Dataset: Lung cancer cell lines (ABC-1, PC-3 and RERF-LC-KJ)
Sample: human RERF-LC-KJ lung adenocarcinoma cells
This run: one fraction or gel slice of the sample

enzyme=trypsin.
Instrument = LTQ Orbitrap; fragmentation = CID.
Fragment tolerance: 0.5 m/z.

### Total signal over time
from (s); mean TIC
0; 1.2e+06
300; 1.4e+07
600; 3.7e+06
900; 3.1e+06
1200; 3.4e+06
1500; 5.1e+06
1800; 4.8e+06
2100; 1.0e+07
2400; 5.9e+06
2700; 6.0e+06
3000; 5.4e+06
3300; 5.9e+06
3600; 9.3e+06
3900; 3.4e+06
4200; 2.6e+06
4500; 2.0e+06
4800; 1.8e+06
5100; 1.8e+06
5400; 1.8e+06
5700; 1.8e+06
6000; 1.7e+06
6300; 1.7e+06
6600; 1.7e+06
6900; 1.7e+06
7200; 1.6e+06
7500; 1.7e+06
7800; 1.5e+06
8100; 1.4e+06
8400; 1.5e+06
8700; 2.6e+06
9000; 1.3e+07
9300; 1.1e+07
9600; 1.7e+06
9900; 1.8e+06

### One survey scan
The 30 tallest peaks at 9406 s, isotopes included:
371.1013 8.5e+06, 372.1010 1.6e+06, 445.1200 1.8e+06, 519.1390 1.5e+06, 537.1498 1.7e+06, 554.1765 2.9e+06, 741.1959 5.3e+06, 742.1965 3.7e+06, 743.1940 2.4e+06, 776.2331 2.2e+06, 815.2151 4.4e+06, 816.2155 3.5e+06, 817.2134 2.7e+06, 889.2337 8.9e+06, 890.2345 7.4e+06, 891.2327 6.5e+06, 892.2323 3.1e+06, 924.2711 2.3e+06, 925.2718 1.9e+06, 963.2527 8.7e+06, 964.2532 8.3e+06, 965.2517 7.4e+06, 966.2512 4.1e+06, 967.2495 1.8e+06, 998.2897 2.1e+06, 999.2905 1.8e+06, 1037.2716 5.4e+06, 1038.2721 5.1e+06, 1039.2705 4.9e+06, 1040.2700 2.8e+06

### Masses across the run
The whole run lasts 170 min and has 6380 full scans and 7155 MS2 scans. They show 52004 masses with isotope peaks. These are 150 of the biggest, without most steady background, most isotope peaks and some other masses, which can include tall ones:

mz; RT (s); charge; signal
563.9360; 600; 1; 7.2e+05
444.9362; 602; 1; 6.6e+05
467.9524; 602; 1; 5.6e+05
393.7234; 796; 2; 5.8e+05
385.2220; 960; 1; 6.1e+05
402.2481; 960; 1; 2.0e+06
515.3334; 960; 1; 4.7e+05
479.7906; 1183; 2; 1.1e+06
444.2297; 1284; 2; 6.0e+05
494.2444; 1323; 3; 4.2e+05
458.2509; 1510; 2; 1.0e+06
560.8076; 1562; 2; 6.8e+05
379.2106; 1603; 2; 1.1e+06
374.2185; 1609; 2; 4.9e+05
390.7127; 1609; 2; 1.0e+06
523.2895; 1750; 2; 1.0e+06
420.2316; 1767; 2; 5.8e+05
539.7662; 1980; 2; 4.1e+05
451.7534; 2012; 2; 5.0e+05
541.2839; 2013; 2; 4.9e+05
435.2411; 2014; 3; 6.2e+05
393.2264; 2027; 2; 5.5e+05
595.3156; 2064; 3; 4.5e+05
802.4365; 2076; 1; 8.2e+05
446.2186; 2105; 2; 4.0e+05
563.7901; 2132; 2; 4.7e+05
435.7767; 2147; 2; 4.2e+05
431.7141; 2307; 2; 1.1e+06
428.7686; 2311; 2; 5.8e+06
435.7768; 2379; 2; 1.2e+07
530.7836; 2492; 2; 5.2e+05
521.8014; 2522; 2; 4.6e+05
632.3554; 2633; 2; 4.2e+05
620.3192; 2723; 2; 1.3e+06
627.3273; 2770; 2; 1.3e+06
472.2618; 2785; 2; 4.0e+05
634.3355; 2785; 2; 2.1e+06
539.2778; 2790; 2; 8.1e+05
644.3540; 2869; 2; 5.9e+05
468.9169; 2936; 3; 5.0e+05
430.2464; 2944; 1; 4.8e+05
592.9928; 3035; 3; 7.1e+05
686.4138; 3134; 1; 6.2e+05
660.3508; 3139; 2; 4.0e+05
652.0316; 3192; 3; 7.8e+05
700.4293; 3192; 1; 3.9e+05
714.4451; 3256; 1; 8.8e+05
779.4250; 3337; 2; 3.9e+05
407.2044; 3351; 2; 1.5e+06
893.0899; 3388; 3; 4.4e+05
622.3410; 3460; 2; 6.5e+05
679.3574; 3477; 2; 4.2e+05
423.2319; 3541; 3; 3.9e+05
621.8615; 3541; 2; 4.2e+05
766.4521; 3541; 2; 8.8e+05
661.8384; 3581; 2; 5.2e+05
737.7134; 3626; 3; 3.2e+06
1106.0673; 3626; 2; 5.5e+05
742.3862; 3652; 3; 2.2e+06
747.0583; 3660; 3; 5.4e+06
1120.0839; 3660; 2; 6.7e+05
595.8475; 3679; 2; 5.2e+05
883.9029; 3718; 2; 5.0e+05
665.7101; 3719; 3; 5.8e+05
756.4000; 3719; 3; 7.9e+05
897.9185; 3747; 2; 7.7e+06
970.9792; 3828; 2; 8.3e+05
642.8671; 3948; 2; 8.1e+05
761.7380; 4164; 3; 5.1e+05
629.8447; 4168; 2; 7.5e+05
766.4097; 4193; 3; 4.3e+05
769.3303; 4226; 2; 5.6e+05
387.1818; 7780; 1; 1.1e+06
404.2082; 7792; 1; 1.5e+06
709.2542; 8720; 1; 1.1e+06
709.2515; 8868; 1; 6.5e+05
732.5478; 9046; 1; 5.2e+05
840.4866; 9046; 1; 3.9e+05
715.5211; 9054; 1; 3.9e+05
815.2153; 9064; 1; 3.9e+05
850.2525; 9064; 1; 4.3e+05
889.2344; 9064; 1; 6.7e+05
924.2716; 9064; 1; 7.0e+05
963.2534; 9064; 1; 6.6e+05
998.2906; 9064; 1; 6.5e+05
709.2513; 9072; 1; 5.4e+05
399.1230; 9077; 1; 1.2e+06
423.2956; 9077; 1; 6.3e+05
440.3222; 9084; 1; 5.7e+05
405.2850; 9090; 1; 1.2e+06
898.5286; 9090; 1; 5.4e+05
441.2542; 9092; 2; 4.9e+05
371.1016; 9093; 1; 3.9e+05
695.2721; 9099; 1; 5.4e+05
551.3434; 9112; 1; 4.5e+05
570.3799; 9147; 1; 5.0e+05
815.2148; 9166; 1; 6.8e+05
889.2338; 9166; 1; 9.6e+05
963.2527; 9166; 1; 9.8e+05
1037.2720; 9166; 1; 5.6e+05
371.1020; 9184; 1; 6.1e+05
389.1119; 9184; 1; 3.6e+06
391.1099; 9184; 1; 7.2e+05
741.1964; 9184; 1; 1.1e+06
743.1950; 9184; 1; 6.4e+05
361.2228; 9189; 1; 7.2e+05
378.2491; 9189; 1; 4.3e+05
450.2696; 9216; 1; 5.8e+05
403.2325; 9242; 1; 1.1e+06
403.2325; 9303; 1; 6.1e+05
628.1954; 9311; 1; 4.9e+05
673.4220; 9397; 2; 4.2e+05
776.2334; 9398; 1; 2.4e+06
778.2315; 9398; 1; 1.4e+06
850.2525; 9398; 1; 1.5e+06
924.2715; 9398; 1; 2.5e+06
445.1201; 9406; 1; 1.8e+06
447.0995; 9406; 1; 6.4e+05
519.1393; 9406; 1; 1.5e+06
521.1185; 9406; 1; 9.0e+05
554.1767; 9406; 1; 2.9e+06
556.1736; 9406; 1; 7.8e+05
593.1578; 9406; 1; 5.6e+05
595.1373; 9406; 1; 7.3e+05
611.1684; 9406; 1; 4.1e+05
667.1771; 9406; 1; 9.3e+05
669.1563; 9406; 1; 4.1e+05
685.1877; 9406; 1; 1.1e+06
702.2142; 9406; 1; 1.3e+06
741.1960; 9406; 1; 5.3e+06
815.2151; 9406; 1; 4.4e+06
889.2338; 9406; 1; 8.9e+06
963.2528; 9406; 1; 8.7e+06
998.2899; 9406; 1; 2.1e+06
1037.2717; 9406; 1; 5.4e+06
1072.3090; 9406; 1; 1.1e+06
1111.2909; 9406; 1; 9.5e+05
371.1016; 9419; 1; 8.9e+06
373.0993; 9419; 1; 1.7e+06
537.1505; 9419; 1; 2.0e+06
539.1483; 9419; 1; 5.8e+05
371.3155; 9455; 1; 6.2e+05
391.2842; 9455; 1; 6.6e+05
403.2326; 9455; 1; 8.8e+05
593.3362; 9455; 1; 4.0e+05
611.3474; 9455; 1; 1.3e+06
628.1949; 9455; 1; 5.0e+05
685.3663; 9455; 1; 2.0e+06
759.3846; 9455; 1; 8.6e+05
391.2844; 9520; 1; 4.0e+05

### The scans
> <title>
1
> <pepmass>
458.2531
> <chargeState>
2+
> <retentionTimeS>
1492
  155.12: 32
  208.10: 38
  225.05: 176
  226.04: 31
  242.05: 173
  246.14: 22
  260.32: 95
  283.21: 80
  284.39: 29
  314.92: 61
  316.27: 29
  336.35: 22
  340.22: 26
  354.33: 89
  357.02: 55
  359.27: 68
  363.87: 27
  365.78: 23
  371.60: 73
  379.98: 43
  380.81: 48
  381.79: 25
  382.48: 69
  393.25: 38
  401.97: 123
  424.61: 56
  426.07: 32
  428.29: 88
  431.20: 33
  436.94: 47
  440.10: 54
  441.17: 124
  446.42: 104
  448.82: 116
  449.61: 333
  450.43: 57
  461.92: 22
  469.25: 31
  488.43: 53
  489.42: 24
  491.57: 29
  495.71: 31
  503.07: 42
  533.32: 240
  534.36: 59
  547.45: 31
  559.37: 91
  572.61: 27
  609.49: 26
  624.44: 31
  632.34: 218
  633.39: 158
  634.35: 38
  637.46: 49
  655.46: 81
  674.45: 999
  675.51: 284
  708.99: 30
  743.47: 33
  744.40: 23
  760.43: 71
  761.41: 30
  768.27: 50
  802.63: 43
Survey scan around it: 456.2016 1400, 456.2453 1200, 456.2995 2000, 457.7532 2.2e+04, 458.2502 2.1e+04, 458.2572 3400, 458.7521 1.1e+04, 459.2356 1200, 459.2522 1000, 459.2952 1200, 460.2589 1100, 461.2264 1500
Peptide: LQDAEIAR
Reliability: 99%
From: Protein S100-A6 (S100A6, P06703)
Fragment annotation: y6 at 674.45, prec-18(2+) at 449.61, y6 13C at 675.51, b2-17 at 225.05, b2 at 242.05, y7(2+) at 401.97, y5 at 559.37, b4 at 428.29, y3 at 359.27, b3-17 at 340.22, y2 at 246.14

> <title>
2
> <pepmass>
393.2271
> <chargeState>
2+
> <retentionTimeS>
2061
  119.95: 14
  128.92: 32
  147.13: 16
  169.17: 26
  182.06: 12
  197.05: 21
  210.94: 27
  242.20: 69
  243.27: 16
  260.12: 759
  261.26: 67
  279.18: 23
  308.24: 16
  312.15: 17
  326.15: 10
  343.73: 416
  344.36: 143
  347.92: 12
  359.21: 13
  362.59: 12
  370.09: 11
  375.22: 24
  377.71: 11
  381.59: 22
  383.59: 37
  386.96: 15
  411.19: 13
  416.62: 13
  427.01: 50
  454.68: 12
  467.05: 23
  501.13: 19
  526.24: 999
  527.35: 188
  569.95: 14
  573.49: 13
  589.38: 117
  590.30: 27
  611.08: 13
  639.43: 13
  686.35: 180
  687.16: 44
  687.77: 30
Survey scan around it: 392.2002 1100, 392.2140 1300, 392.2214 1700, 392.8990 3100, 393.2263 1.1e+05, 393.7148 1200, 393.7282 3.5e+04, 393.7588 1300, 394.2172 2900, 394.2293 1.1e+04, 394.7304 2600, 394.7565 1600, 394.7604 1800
Peptide: VPDVDIK
Reliability: 95%
From: Neuroblast differentiation-associated protein AHNAK (AHNAK, Q09666) (or a close relative)
Fragment annotation: b5 at 526.24, y2 at 260.12, y6(2+) at 343.73, b5 13C at 527.35, y6 at 686.35, y5 at 589.38, y2-18 at 242.20, y6 13C at 687.16, y5 13C at 590.30, a2 at 169.17, y3 at 375.22, b2 at 197.05

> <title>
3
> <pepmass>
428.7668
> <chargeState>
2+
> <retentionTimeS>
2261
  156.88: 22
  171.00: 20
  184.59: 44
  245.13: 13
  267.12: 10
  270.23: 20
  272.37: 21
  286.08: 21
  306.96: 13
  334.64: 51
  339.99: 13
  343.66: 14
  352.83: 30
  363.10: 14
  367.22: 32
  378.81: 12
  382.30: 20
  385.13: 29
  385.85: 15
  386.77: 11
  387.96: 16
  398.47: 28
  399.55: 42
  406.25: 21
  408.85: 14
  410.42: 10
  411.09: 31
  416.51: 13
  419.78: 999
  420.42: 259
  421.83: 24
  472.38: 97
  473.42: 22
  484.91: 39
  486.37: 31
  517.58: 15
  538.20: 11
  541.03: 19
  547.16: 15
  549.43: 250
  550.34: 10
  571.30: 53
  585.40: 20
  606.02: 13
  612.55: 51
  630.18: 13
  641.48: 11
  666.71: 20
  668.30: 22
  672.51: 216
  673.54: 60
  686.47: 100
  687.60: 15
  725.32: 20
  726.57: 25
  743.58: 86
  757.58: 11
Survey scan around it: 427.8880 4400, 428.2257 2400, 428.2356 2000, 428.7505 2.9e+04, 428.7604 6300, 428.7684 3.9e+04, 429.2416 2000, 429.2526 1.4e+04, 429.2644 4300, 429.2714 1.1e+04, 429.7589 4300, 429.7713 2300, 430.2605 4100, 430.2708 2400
Peptide: VTIASLPR
Reliability: 30%
From: Inositol 1,4,5-triphosphate receptor associated 2 (IRAG2, Q12912), if the peptide is right
Fragment annotation: prec-18(2+) at 419.78, y4 or b5 at 472.38, a3 at 286.08

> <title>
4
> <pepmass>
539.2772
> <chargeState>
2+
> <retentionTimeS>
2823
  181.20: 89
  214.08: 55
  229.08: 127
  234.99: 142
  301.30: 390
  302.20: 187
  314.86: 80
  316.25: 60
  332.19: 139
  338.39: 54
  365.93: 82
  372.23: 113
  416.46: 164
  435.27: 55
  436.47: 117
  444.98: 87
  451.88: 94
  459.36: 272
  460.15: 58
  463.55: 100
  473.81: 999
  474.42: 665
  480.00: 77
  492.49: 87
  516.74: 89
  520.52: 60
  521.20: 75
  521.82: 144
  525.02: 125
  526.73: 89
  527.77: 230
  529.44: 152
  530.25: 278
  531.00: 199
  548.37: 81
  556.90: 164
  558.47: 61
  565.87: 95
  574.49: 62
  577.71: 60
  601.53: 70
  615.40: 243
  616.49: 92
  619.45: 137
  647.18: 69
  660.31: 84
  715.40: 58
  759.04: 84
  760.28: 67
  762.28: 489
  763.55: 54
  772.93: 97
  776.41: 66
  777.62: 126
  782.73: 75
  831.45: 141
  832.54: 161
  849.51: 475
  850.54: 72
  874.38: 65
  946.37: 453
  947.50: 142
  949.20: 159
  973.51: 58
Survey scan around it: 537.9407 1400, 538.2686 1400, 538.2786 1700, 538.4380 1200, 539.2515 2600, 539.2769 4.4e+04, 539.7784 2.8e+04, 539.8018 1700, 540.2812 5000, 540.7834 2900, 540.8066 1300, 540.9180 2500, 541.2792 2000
Peptide: MPSFGVSAPGK
Reliability: 99%
From: Protein AHNAK2 (AHNAK2, Q8IVF2)
Fragment annotation: y10(2+) at 473.81, y8 at 762.28, y9 at 849.51, y10 at 946.37, y3 at 301.30, prec-18(2+) at 530.25, y5 at 459.36, y7 at 615.40, y9-17 at 832.54, y10 13C at 947.50, y9-18 at 831.45, b6 at 619.45, b2 at 229.08, y4 at 372.23, y7 13C at 616.49, y9 13C at 850.54, b6-18 at 601.53, b9 at 874.38, y6 at 558.47, b5 at 520.52, b3 at 316.25, a4 at 435.27

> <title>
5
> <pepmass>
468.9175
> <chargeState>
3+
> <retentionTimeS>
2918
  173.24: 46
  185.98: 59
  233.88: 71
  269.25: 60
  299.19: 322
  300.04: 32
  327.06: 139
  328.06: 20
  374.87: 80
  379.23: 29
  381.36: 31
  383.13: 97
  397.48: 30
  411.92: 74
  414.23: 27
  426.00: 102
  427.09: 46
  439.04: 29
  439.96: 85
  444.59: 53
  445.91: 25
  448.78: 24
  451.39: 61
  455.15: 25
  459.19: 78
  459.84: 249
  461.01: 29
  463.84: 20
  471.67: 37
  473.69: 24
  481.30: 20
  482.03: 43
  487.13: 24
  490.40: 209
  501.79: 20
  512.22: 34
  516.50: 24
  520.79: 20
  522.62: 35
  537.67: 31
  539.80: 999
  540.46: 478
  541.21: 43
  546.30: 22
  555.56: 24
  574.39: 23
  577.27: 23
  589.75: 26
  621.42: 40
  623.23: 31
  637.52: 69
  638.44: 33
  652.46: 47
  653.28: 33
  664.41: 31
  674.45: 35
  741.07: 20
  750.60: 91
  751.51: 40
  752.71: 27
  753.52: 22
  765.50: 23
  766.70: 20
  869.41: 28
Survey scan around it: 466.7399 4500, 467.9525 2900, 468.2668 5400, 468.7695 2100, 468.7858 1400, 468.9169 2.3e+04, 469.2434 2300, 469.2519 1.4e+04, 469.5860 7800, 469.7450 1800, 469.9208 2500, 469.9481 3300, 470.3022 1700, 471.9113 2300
Peptide: YYVTIIDAPGHR
Reliability: 99%
From: Elongation factor 1-alpha 1 (EEF1A1, P68104) (or a close relative)
Fragment annotation: y10(2+) at 539.80, a2 at 299.19, y9(2+) at 490.40, b2 at 327.06, b3 or b7-18(2+) at 426.00, y7(2+) at 383.13, y8(2+) at 439.96, y11(2+) at 621.42

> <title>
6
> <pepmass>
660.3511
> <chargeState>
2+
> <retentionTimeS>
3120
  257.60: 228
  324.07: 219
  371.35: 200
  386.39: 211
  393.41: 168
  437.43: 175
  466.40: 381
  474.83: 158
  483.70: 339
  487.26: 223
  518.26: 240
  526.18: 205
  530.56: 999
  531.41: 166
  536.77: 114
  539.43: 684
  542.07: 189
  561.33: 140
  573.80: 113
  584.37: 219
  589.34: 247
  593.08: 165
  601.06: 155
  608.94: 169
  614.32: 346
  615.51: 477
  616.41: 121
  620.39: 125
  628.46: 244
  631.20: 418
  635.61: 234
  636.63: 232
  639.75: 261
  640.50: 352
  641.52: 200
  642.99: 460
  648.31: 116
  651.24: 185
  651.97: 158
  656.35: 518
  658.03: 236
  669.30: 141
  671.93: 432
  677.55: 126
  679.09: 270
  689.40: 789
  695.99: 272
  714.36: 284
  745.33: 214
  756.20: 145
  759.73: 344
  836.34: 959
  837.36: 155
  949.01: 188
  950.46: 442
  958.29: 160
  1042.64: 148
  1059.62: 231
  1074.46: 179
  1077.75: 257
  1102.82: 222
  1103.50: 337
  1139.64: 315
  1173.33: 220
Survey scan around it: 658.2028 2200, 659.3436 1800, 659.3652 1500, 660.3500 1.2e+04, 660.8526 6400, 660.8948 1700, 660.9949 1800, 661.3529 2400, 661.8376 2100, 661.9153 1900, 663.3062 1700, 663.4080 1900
Peptide: LEQLFQDEVAK
Reliability: 99%
From: Plectin (PLEC, Q15149)
Fragment annotation: y7 at 836.34, y6 at 689.40, y9(2+) at 539.43, b5 at 631.20, b4-18 or y8-18(2+) at 466.40, y9 at 1077.75, y9-18 at 1059.62, b3 at 371.35, prec-18(2+) at 651.24, y7 13C at 837.36, y5 at 561.33

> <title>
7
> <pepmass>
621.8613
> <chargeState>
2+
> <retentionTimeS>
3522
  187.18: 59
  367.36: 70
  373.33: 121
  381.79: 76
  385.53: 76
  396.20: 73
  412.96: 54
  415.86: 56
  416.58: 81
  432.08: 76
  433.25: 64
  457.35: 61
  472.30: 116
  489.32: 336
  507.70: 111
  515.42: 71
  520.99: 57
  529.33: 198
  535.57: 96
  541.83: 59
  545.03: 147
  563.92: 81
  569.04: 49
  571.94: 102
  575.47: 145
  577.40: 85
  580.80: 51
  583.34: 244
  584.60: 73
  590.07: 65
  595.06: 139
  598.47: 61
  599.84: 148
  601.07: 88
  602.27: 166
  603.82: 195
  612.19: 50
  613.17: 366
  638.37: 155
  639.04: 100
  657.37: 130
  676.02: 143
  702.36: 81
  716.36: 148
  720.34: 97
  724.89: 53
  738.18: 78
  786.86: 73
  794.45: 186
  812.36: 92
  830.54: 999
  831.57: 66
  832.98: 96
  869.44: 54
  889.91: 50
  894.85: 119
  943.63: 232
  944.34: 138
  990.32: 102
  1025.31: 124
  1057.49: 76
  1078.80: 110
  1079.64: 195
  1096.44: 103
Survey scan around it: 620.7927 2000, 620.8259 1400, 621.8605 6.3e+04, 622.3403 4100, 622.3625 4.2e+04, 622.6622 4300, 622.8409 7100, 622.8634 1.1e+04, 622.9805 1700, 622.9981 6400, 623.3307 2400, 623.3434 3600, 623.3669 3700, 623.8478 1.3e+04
Peptide: ADLINNLGTIAK
Reliability: 99%
From: Heat shock protein HSP 90-beta (HSP90AB1, P08238) (or a close relative)
Fragment annotation: y8 at 830.54, prec-18(2+) at 613.17, y5 at 489.32, y9 at 943.63, b11-17 at 1079.64, b8-17 at 794.45, y6 at 602.27, y7 at 716.36, y5-17 or y9(2+) at 472.30, b11 at 1096.44, y8-18 at 812.36, y4 at 432.08, y8 13C at 831.57, b2 at 187.18, y8(2+) at 415.86

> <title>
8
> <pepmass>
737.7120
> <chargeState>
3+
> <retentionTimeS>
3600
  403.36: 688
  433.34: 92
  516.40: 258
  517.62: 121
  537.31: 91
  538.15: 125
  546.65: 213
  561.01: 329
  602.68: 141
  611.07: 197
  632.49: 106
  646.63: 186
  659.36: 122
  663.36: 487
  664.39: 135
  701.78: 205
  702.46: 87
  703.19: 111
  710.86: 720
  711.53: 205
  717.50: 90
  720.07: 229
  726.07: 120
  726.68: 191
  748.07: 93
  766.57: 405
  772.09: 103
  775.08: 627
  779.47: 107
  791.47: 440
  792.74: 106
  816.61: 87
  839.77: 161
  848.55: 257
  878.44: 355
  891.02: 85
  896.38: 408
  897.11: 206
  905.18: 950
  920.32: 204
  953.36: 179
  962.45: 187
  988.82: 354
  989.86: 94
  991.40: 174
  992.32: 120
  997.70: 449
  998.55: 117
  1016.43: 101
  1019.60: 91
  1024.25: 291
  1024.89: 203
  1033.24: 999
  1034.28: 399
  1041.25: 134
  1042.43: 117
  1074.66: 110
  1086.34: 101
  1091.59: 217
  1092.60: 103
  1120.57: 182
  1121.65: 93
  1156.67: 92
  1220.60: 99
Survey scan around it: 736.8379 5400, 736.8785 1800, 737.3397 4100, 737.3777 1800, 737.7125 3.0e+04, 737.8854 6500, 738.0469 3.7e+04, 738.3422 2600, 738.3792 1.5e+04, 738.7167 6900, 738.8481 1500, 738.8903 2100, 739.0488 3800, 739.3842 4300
Peptide: LGEHNIDVLEGNEQFINAAK
Reliability: 99%
From: Trypsin (P00761, Sus scrofa), a common contaminant
Fragment annotation: b19(2+) at 1033.24, b16(2+) at 905.18, b13(2+) at 710.86, y4 at 403.36, b14(2+) at 775.08, y6 at 663.36, b18(2+) at 997.70, y7 at 791.47, b8 at 878.44, b10(2+) at 561.01, y5 at 516.40, b15(2+) at 848.55, y10 at 1091.59, y10(2+) at 546.65, y8 at 920.32, y11(2+) at 611.07, b12(2+) at 646.63, b10 at 1120.57, b9 at 991.40, b9 13C at 992.32, b7 at 779.47, y10 13C at 1092.60, y11 at 1220.60, b10 13C at 1121.65

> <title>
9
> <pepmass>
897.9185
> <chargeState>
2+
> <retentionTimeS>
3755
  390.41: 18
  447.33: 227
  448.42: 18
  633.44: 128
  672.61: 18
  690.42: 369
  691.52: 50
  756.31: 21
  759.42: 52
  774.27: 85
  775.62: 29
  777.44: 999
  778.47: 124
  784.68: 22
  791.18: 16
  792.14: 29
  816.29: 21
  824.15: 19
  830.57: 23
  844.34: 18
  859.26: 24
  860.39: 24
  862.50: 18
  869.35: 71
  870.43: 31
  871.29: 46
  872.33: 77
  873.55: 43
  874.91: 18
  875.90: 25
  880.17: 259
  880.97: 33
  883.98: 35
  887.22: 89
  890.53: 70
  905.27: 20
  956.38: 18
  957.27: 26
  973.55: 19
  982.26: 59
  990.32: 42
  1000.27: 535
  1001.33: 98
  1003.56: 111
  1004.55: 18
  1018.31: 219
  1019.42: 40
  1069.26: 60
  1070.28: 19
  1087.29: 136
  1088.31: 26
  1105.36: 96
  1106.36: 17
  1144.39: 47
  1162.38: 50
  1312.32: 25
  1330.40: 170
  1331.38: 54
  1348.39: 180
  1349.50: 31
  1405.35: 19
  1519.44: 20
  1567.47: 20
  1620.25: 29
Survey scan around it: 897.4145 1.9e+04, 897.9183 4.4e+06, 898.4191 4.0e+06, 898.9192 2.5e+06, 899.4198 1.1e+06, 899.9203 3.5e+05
Peptide: TGTTGQSGAESGTTEPSAR
Reliability: 55%
From: Mucin-19 (MUC19, Q7Z5P9), if the peptide is right
Fragment annotation: b8 at 690.42, b7 at 633.44, y11 at 1105.36, b10-18 at 872.33, b10 at 890.53, b8 13C at 691.52, y11 13C at 1106.36

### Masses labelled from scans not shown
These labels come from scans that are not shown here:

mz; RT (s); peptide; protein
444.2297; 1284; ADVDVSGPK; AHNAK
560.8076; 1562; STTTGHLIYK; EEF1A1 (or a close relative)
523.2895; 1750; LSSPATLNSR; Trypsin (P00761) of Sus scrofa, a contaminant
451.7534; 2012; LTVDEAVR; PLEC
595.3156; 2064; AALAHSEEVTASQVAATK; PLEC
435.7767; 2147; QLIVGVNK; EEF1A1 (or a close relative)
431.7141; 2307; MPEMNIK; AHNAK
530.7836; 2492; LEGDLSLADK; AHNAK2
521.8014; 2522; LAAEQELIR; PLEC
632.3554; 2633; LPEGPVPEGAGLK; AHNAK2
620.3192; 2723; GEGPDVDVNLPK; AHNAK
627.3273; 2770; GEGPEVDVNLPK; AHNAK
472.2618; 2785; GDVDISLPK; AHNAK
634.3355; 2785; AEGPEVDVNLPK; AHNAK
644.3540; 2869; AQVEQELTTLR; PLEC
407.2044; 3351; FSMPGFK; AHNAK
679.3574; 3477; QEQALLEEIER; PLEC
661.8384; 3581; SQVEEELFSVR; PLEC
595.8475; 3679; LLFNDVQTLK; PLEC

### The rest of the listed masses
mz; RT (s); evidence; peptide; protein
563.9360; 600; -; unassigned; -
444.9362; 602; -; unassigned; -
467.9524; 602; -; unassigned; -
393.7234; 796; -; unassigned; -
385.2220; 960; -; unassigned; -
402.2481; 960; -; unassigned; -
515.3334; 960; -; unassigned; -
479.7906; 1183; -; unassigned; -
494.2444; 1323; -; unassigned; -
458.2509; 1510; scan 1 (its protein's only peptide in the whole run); LQDAEIAR; S100A6 (rests on one peptide)
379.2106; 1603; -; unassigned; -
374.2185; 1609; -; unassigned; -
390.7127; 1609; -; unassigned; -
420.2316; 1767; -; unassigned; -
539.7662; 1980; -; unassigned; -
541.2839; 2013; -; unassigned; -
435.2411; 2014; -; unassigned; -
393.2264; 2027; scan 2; VPDVDIK; AHNAK (or a close relative)
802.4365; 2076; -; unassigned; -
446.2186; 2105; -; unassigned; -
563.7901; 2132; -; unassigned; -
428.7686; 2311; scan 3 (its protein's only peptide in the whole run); VTIASLPR (only a guess); IRAG2, if the peptide is right (rests on one peptide)
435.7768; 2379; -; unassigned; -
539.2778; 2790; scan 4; MPSFGVSAPGK; AHNAK2
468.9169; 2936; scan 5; YYVTIIDAPGHR; EEF1A1 (or a close relative)
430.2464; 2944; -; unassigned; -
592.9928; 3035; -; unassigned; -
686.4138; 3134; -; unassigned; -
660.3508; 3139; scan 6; LEQLFQDEVAK; PLEC
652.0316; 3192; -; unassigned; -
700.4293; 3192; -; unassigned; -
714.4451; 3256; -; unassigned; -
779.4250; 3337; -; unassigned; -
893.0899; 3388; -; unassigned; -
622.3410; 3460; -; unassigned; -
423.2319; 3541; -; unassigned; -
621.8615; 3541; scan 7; ADLINNLGTIAK; HSP90AB1 (or a close relative)
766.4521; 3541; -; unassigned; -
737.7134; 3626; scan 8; LGEHNIDVLEGNEQFINAAK; Trypsin (P00761) of Sus scrofa, a contaminant
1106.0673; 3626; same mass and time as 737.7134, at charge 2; LGEHNIDVLEGNEQFINAAK; Trypsin (P00761) of Sus scrofa, a contaminant
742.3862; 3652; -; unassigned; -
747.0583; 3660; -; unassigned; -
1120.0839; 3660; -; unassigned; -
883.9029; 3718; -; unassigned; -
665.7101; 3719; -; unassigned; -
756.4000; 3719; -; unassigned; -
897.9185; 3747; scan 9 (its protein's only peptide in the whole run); TGTTGQSGAESGTTEPSAR (uncertain); MUC19, if the peptide is right (rests on one peptide)
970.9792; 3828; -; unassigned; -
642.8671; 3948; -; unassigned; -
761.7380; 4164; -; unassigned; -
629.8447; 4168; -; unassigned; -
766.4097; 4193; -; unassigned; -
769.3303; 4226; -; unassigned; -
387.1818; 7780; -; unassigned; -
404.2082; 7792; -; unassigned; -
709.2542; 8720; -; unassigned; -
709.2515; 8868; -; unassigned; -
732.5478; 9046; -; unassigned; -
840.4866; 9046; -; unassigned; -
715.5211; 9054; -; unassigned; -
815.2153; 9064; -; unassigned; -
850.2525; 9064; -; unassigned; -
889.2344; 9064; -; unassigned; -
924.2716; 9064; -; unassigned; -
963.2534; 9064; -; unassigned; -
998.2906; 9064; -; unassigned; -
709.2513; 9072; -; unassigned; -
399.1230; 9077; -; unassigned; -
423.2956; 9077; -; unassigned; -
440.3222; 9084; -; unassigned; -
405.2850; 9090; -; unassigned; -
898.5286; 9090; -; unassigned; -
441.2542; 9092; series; probably an ethoxylated polymer, one of a series with steps of C2H4O; -
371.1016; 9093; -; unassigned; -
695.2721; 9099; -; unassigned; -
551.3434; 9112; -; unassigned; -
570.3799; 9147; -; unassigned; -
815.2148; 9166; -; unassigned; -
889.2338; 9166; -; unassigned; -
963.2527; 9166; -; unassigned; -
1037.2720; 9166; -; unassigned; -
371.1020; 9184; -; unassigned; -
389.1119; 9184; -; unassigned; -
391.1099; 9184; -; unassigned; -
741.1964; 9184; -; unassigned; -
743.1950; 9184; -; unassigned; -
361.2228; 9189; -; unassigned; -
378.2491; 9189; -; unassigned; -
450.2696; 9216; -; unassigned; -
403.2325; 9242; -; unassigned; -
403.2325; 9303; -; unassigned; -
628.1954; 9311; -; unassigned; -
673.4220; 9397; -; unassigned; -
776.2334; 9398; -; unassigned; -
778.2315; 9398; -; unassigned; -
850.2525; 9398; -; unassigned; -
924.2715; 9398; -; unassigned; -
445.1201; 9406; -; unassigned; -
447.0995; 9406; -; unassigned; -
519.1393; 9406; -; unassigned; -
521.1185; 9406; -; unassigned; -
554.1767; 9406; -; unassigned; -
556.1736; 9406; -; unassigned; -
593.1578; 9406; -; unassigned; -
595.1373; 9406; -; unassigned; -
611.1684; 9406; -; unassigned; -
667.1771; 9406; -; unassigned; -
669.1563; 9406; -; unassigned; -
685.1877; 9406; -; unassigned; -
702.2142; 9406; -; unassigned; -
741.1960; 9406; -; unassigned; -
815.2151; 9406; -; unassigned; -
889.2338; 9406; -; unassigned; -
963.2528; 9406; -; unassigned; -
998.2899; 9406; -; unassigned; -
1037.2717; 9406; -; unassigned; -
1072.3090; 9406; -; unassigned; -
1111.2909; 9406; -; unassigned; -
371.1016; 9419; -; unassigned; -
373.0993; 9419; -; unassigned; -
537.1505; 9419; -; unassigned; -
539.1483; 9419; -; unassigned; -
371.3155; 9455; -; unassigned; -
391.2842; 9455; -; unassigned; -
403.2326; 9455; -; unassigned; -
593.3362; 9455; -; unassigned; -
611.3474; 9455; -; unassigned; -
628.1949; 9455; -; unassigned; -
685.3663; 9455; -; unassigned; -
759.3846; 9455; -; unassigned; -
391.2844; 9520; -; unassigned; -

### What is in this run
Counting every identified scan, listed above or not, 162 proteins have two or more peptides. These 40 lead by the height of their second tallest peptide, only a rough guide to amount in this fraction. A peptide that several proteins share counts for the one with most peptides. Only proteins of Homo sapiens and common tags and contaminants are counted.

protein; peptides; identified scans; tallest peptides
Trypsin (P00761, Sus scrofa), a common contaminant; 5; 26; 8.7e+06 3.2e+06 1.0e+06
Elongation factor 1-alpha 1 (EEF1A1, P68104) (or a close relative); 15; 32; 1.7e+06 1.6e+06 7.0e+05
Neuroblast differentiation-associated protein AHNAK (AHNAK, Q09666); 143; 185; 2.1e+06 1.5e+06 1.5e+06
Plectin (PLEC, Q15149); 199; 269; 5.9e+05 5.2e+05 5.2e+05
Protein AHNAK2 (AHNAK2, Q8IVF2); 71; 88; 8.1e+05 5.2e+05 4.2e+05
Actin, cytoplasmic 2 (ACTG1, P63261) (or a close relative); 11; 21; 4.1e+05 3.4e+05 2.7e+05
Heat shock protein HSP 90-beta (HSP90AB1, P08238); 18; 18; 4.2e+05 3.3e+05 1.8e+05
Cytoplasmic dynein 1 heavy chain 1 (DYNC1H1, Q14204); 75; 86; 2.6e+05 2.0e+05 1.2e+05
L-lactate dehydrogenase A chain (LDHA, P00338); 6; 7; 2.3e+05 1.7e+05 1.2e+05
Ubiquitin-ribosomal protein eL40 fusion protein (UBA52, P62987) (or a close relative); 3; 3; 3.3e+05 1.6e+05 6.9e+04
Sarcoplasmic/endoplasmic reticulum calcium ATPase 2 (ATP2A2, P16615); 15; 17; 3.8e+05 1.4e+05 1.2e+05
Fatty acid synthase (FASN, P49327); 38; 42; 1.4e+05 1.3e+05 1.3e+05
Mucin-5B (MUC5B, Q9HC84); 20; 21; 1.4e+05 1.3e+05 1.2e+05
Amino acid transporter heavy chain SLC3A2 (SLC3A2, P08195); 10; 12; 1.4e+05 1.3e+05 1.3e+05
Sodium/potassium-transporting ATPase subunit alpha-1 (ATP1A1, P05023); 18; 19; 1.5e+05 1.2e+05 1.2e+05
Pyruvate kinase PKM (PKM, P14618); 10; 11; 1.5e+05 1.2e+05 9.3e+04
ADP/ATP translocase 2 (SLC25A5, P05141); 7; 7; 1.2e+05 1.1e+05 4.6e+04
Reticulon-4 (RTN4, Q9NQC3); 3; 3; 1.1e+05 1.1e+05 3.1e+04
Serine/arginine repetitive matrix protein 2 (SRRM2, Q9UQ35); 24; 25; 1.1e+05 9.8e+04 7.7e+04
Endoplasmic reticulum chaperone BiP (HSPA5, P11021); 8; 9; 1.6e+05 9.1e+04 3.9e+04
Neutral amino acid transporter B(0) (SLC1A5, Q15758); 5; 5; 9.3e+04 8.5e+04 4.1e+04
Heat shock cognate 71 kDa protein (HSPA8, P11142); 13; 15; 1.5e+05 8.3e+04 5.8e+04
Transketolase (TKT, P29401); 7; 7; 1.1e+05 8.0e+04 4.4e+04
Protein SON (SON, P18583); 14; 14; 8.3e+04 7.5e+04 3.9e+04
Protein ERGIC-53 (LMAN1, P49257); 4; 4; 7.5e+04 7.2e+04 3.9e+04
Signal peptide peptidase (HM13, Q8TCT9); 4; 4; 1.3e+05 7.1e+04 4.2e+04
Elongation factor 2 (EEF2, P13639); 10; 10; 7.2e+04 6.2e+04 5.4e+04
Solute carrier family 25 member 3 (SLC25A3, Q00325); 4; 5; 1.9e+05 6.2e+04 3.7e+04
Large neutral amino acids transporter small subunit 1 (SLC7A5, Q01650); 2; 2; 9.3e+04 6.0e+04
Clathrin heavy chain 1 (CLTC, Q00610); 14; 16; 5.9e+04 5.7e+04 5.2e+04
Annexin A2 (ANXA2, P07355); 7; 7; 5.7e+04 5.5e+04 5.3e+04
Monocarboxylate transporter 4 (SLC16A3, O15427); 3; 3; 5.8e+04 5.4e+04 1.1e+04
Dolichyl-diphosphooligosaccharide--protein glycosyltransferase subunit 1 (RPN1, P04843); 9; 9; 8.0e+04 5.2e+04 4.8e+04
Dolichyl-diphosphooligosaccharide--protein glycosyltransferase subunit STT3A (STT3A, P46977); 6; 8; 5.5e+04 5.2e+04 3.9e+04
Keratin, type II cytoskeletal 7 (KRT7, P08729); 11; 11; 5.1e+04 5.1e+04 4.7e+04
Very-long-chain enoyl-CoA reductase (TECR, Q9NZ01); 4; 4; 5.8e+04 4.9e+04 2.2e+04
Vesicle-trafficking protein SEC22b (SEC22B, O75396); 3; 3; 6.8e+04 4.9e+04 1.6e+04
Ribosome-binding protein 1 (RRBP1, Q9P2E9); 17; 17; 4.8e+04 4.7e+04 3.4e+04
Dolichyl-diphosphooligosaccharide--protein glycosyltransferase subunit DAD1 (DAD1, P61803); 3; 3; 4.6e+04 4.5e+04 2.0e+04
Dolichyl-diphosphooligosaccharide--protein glycosyltransferase subunit 2 (RPN2, P04844); 5; 5; 5.0e+04 4.0e+04 3.5e+04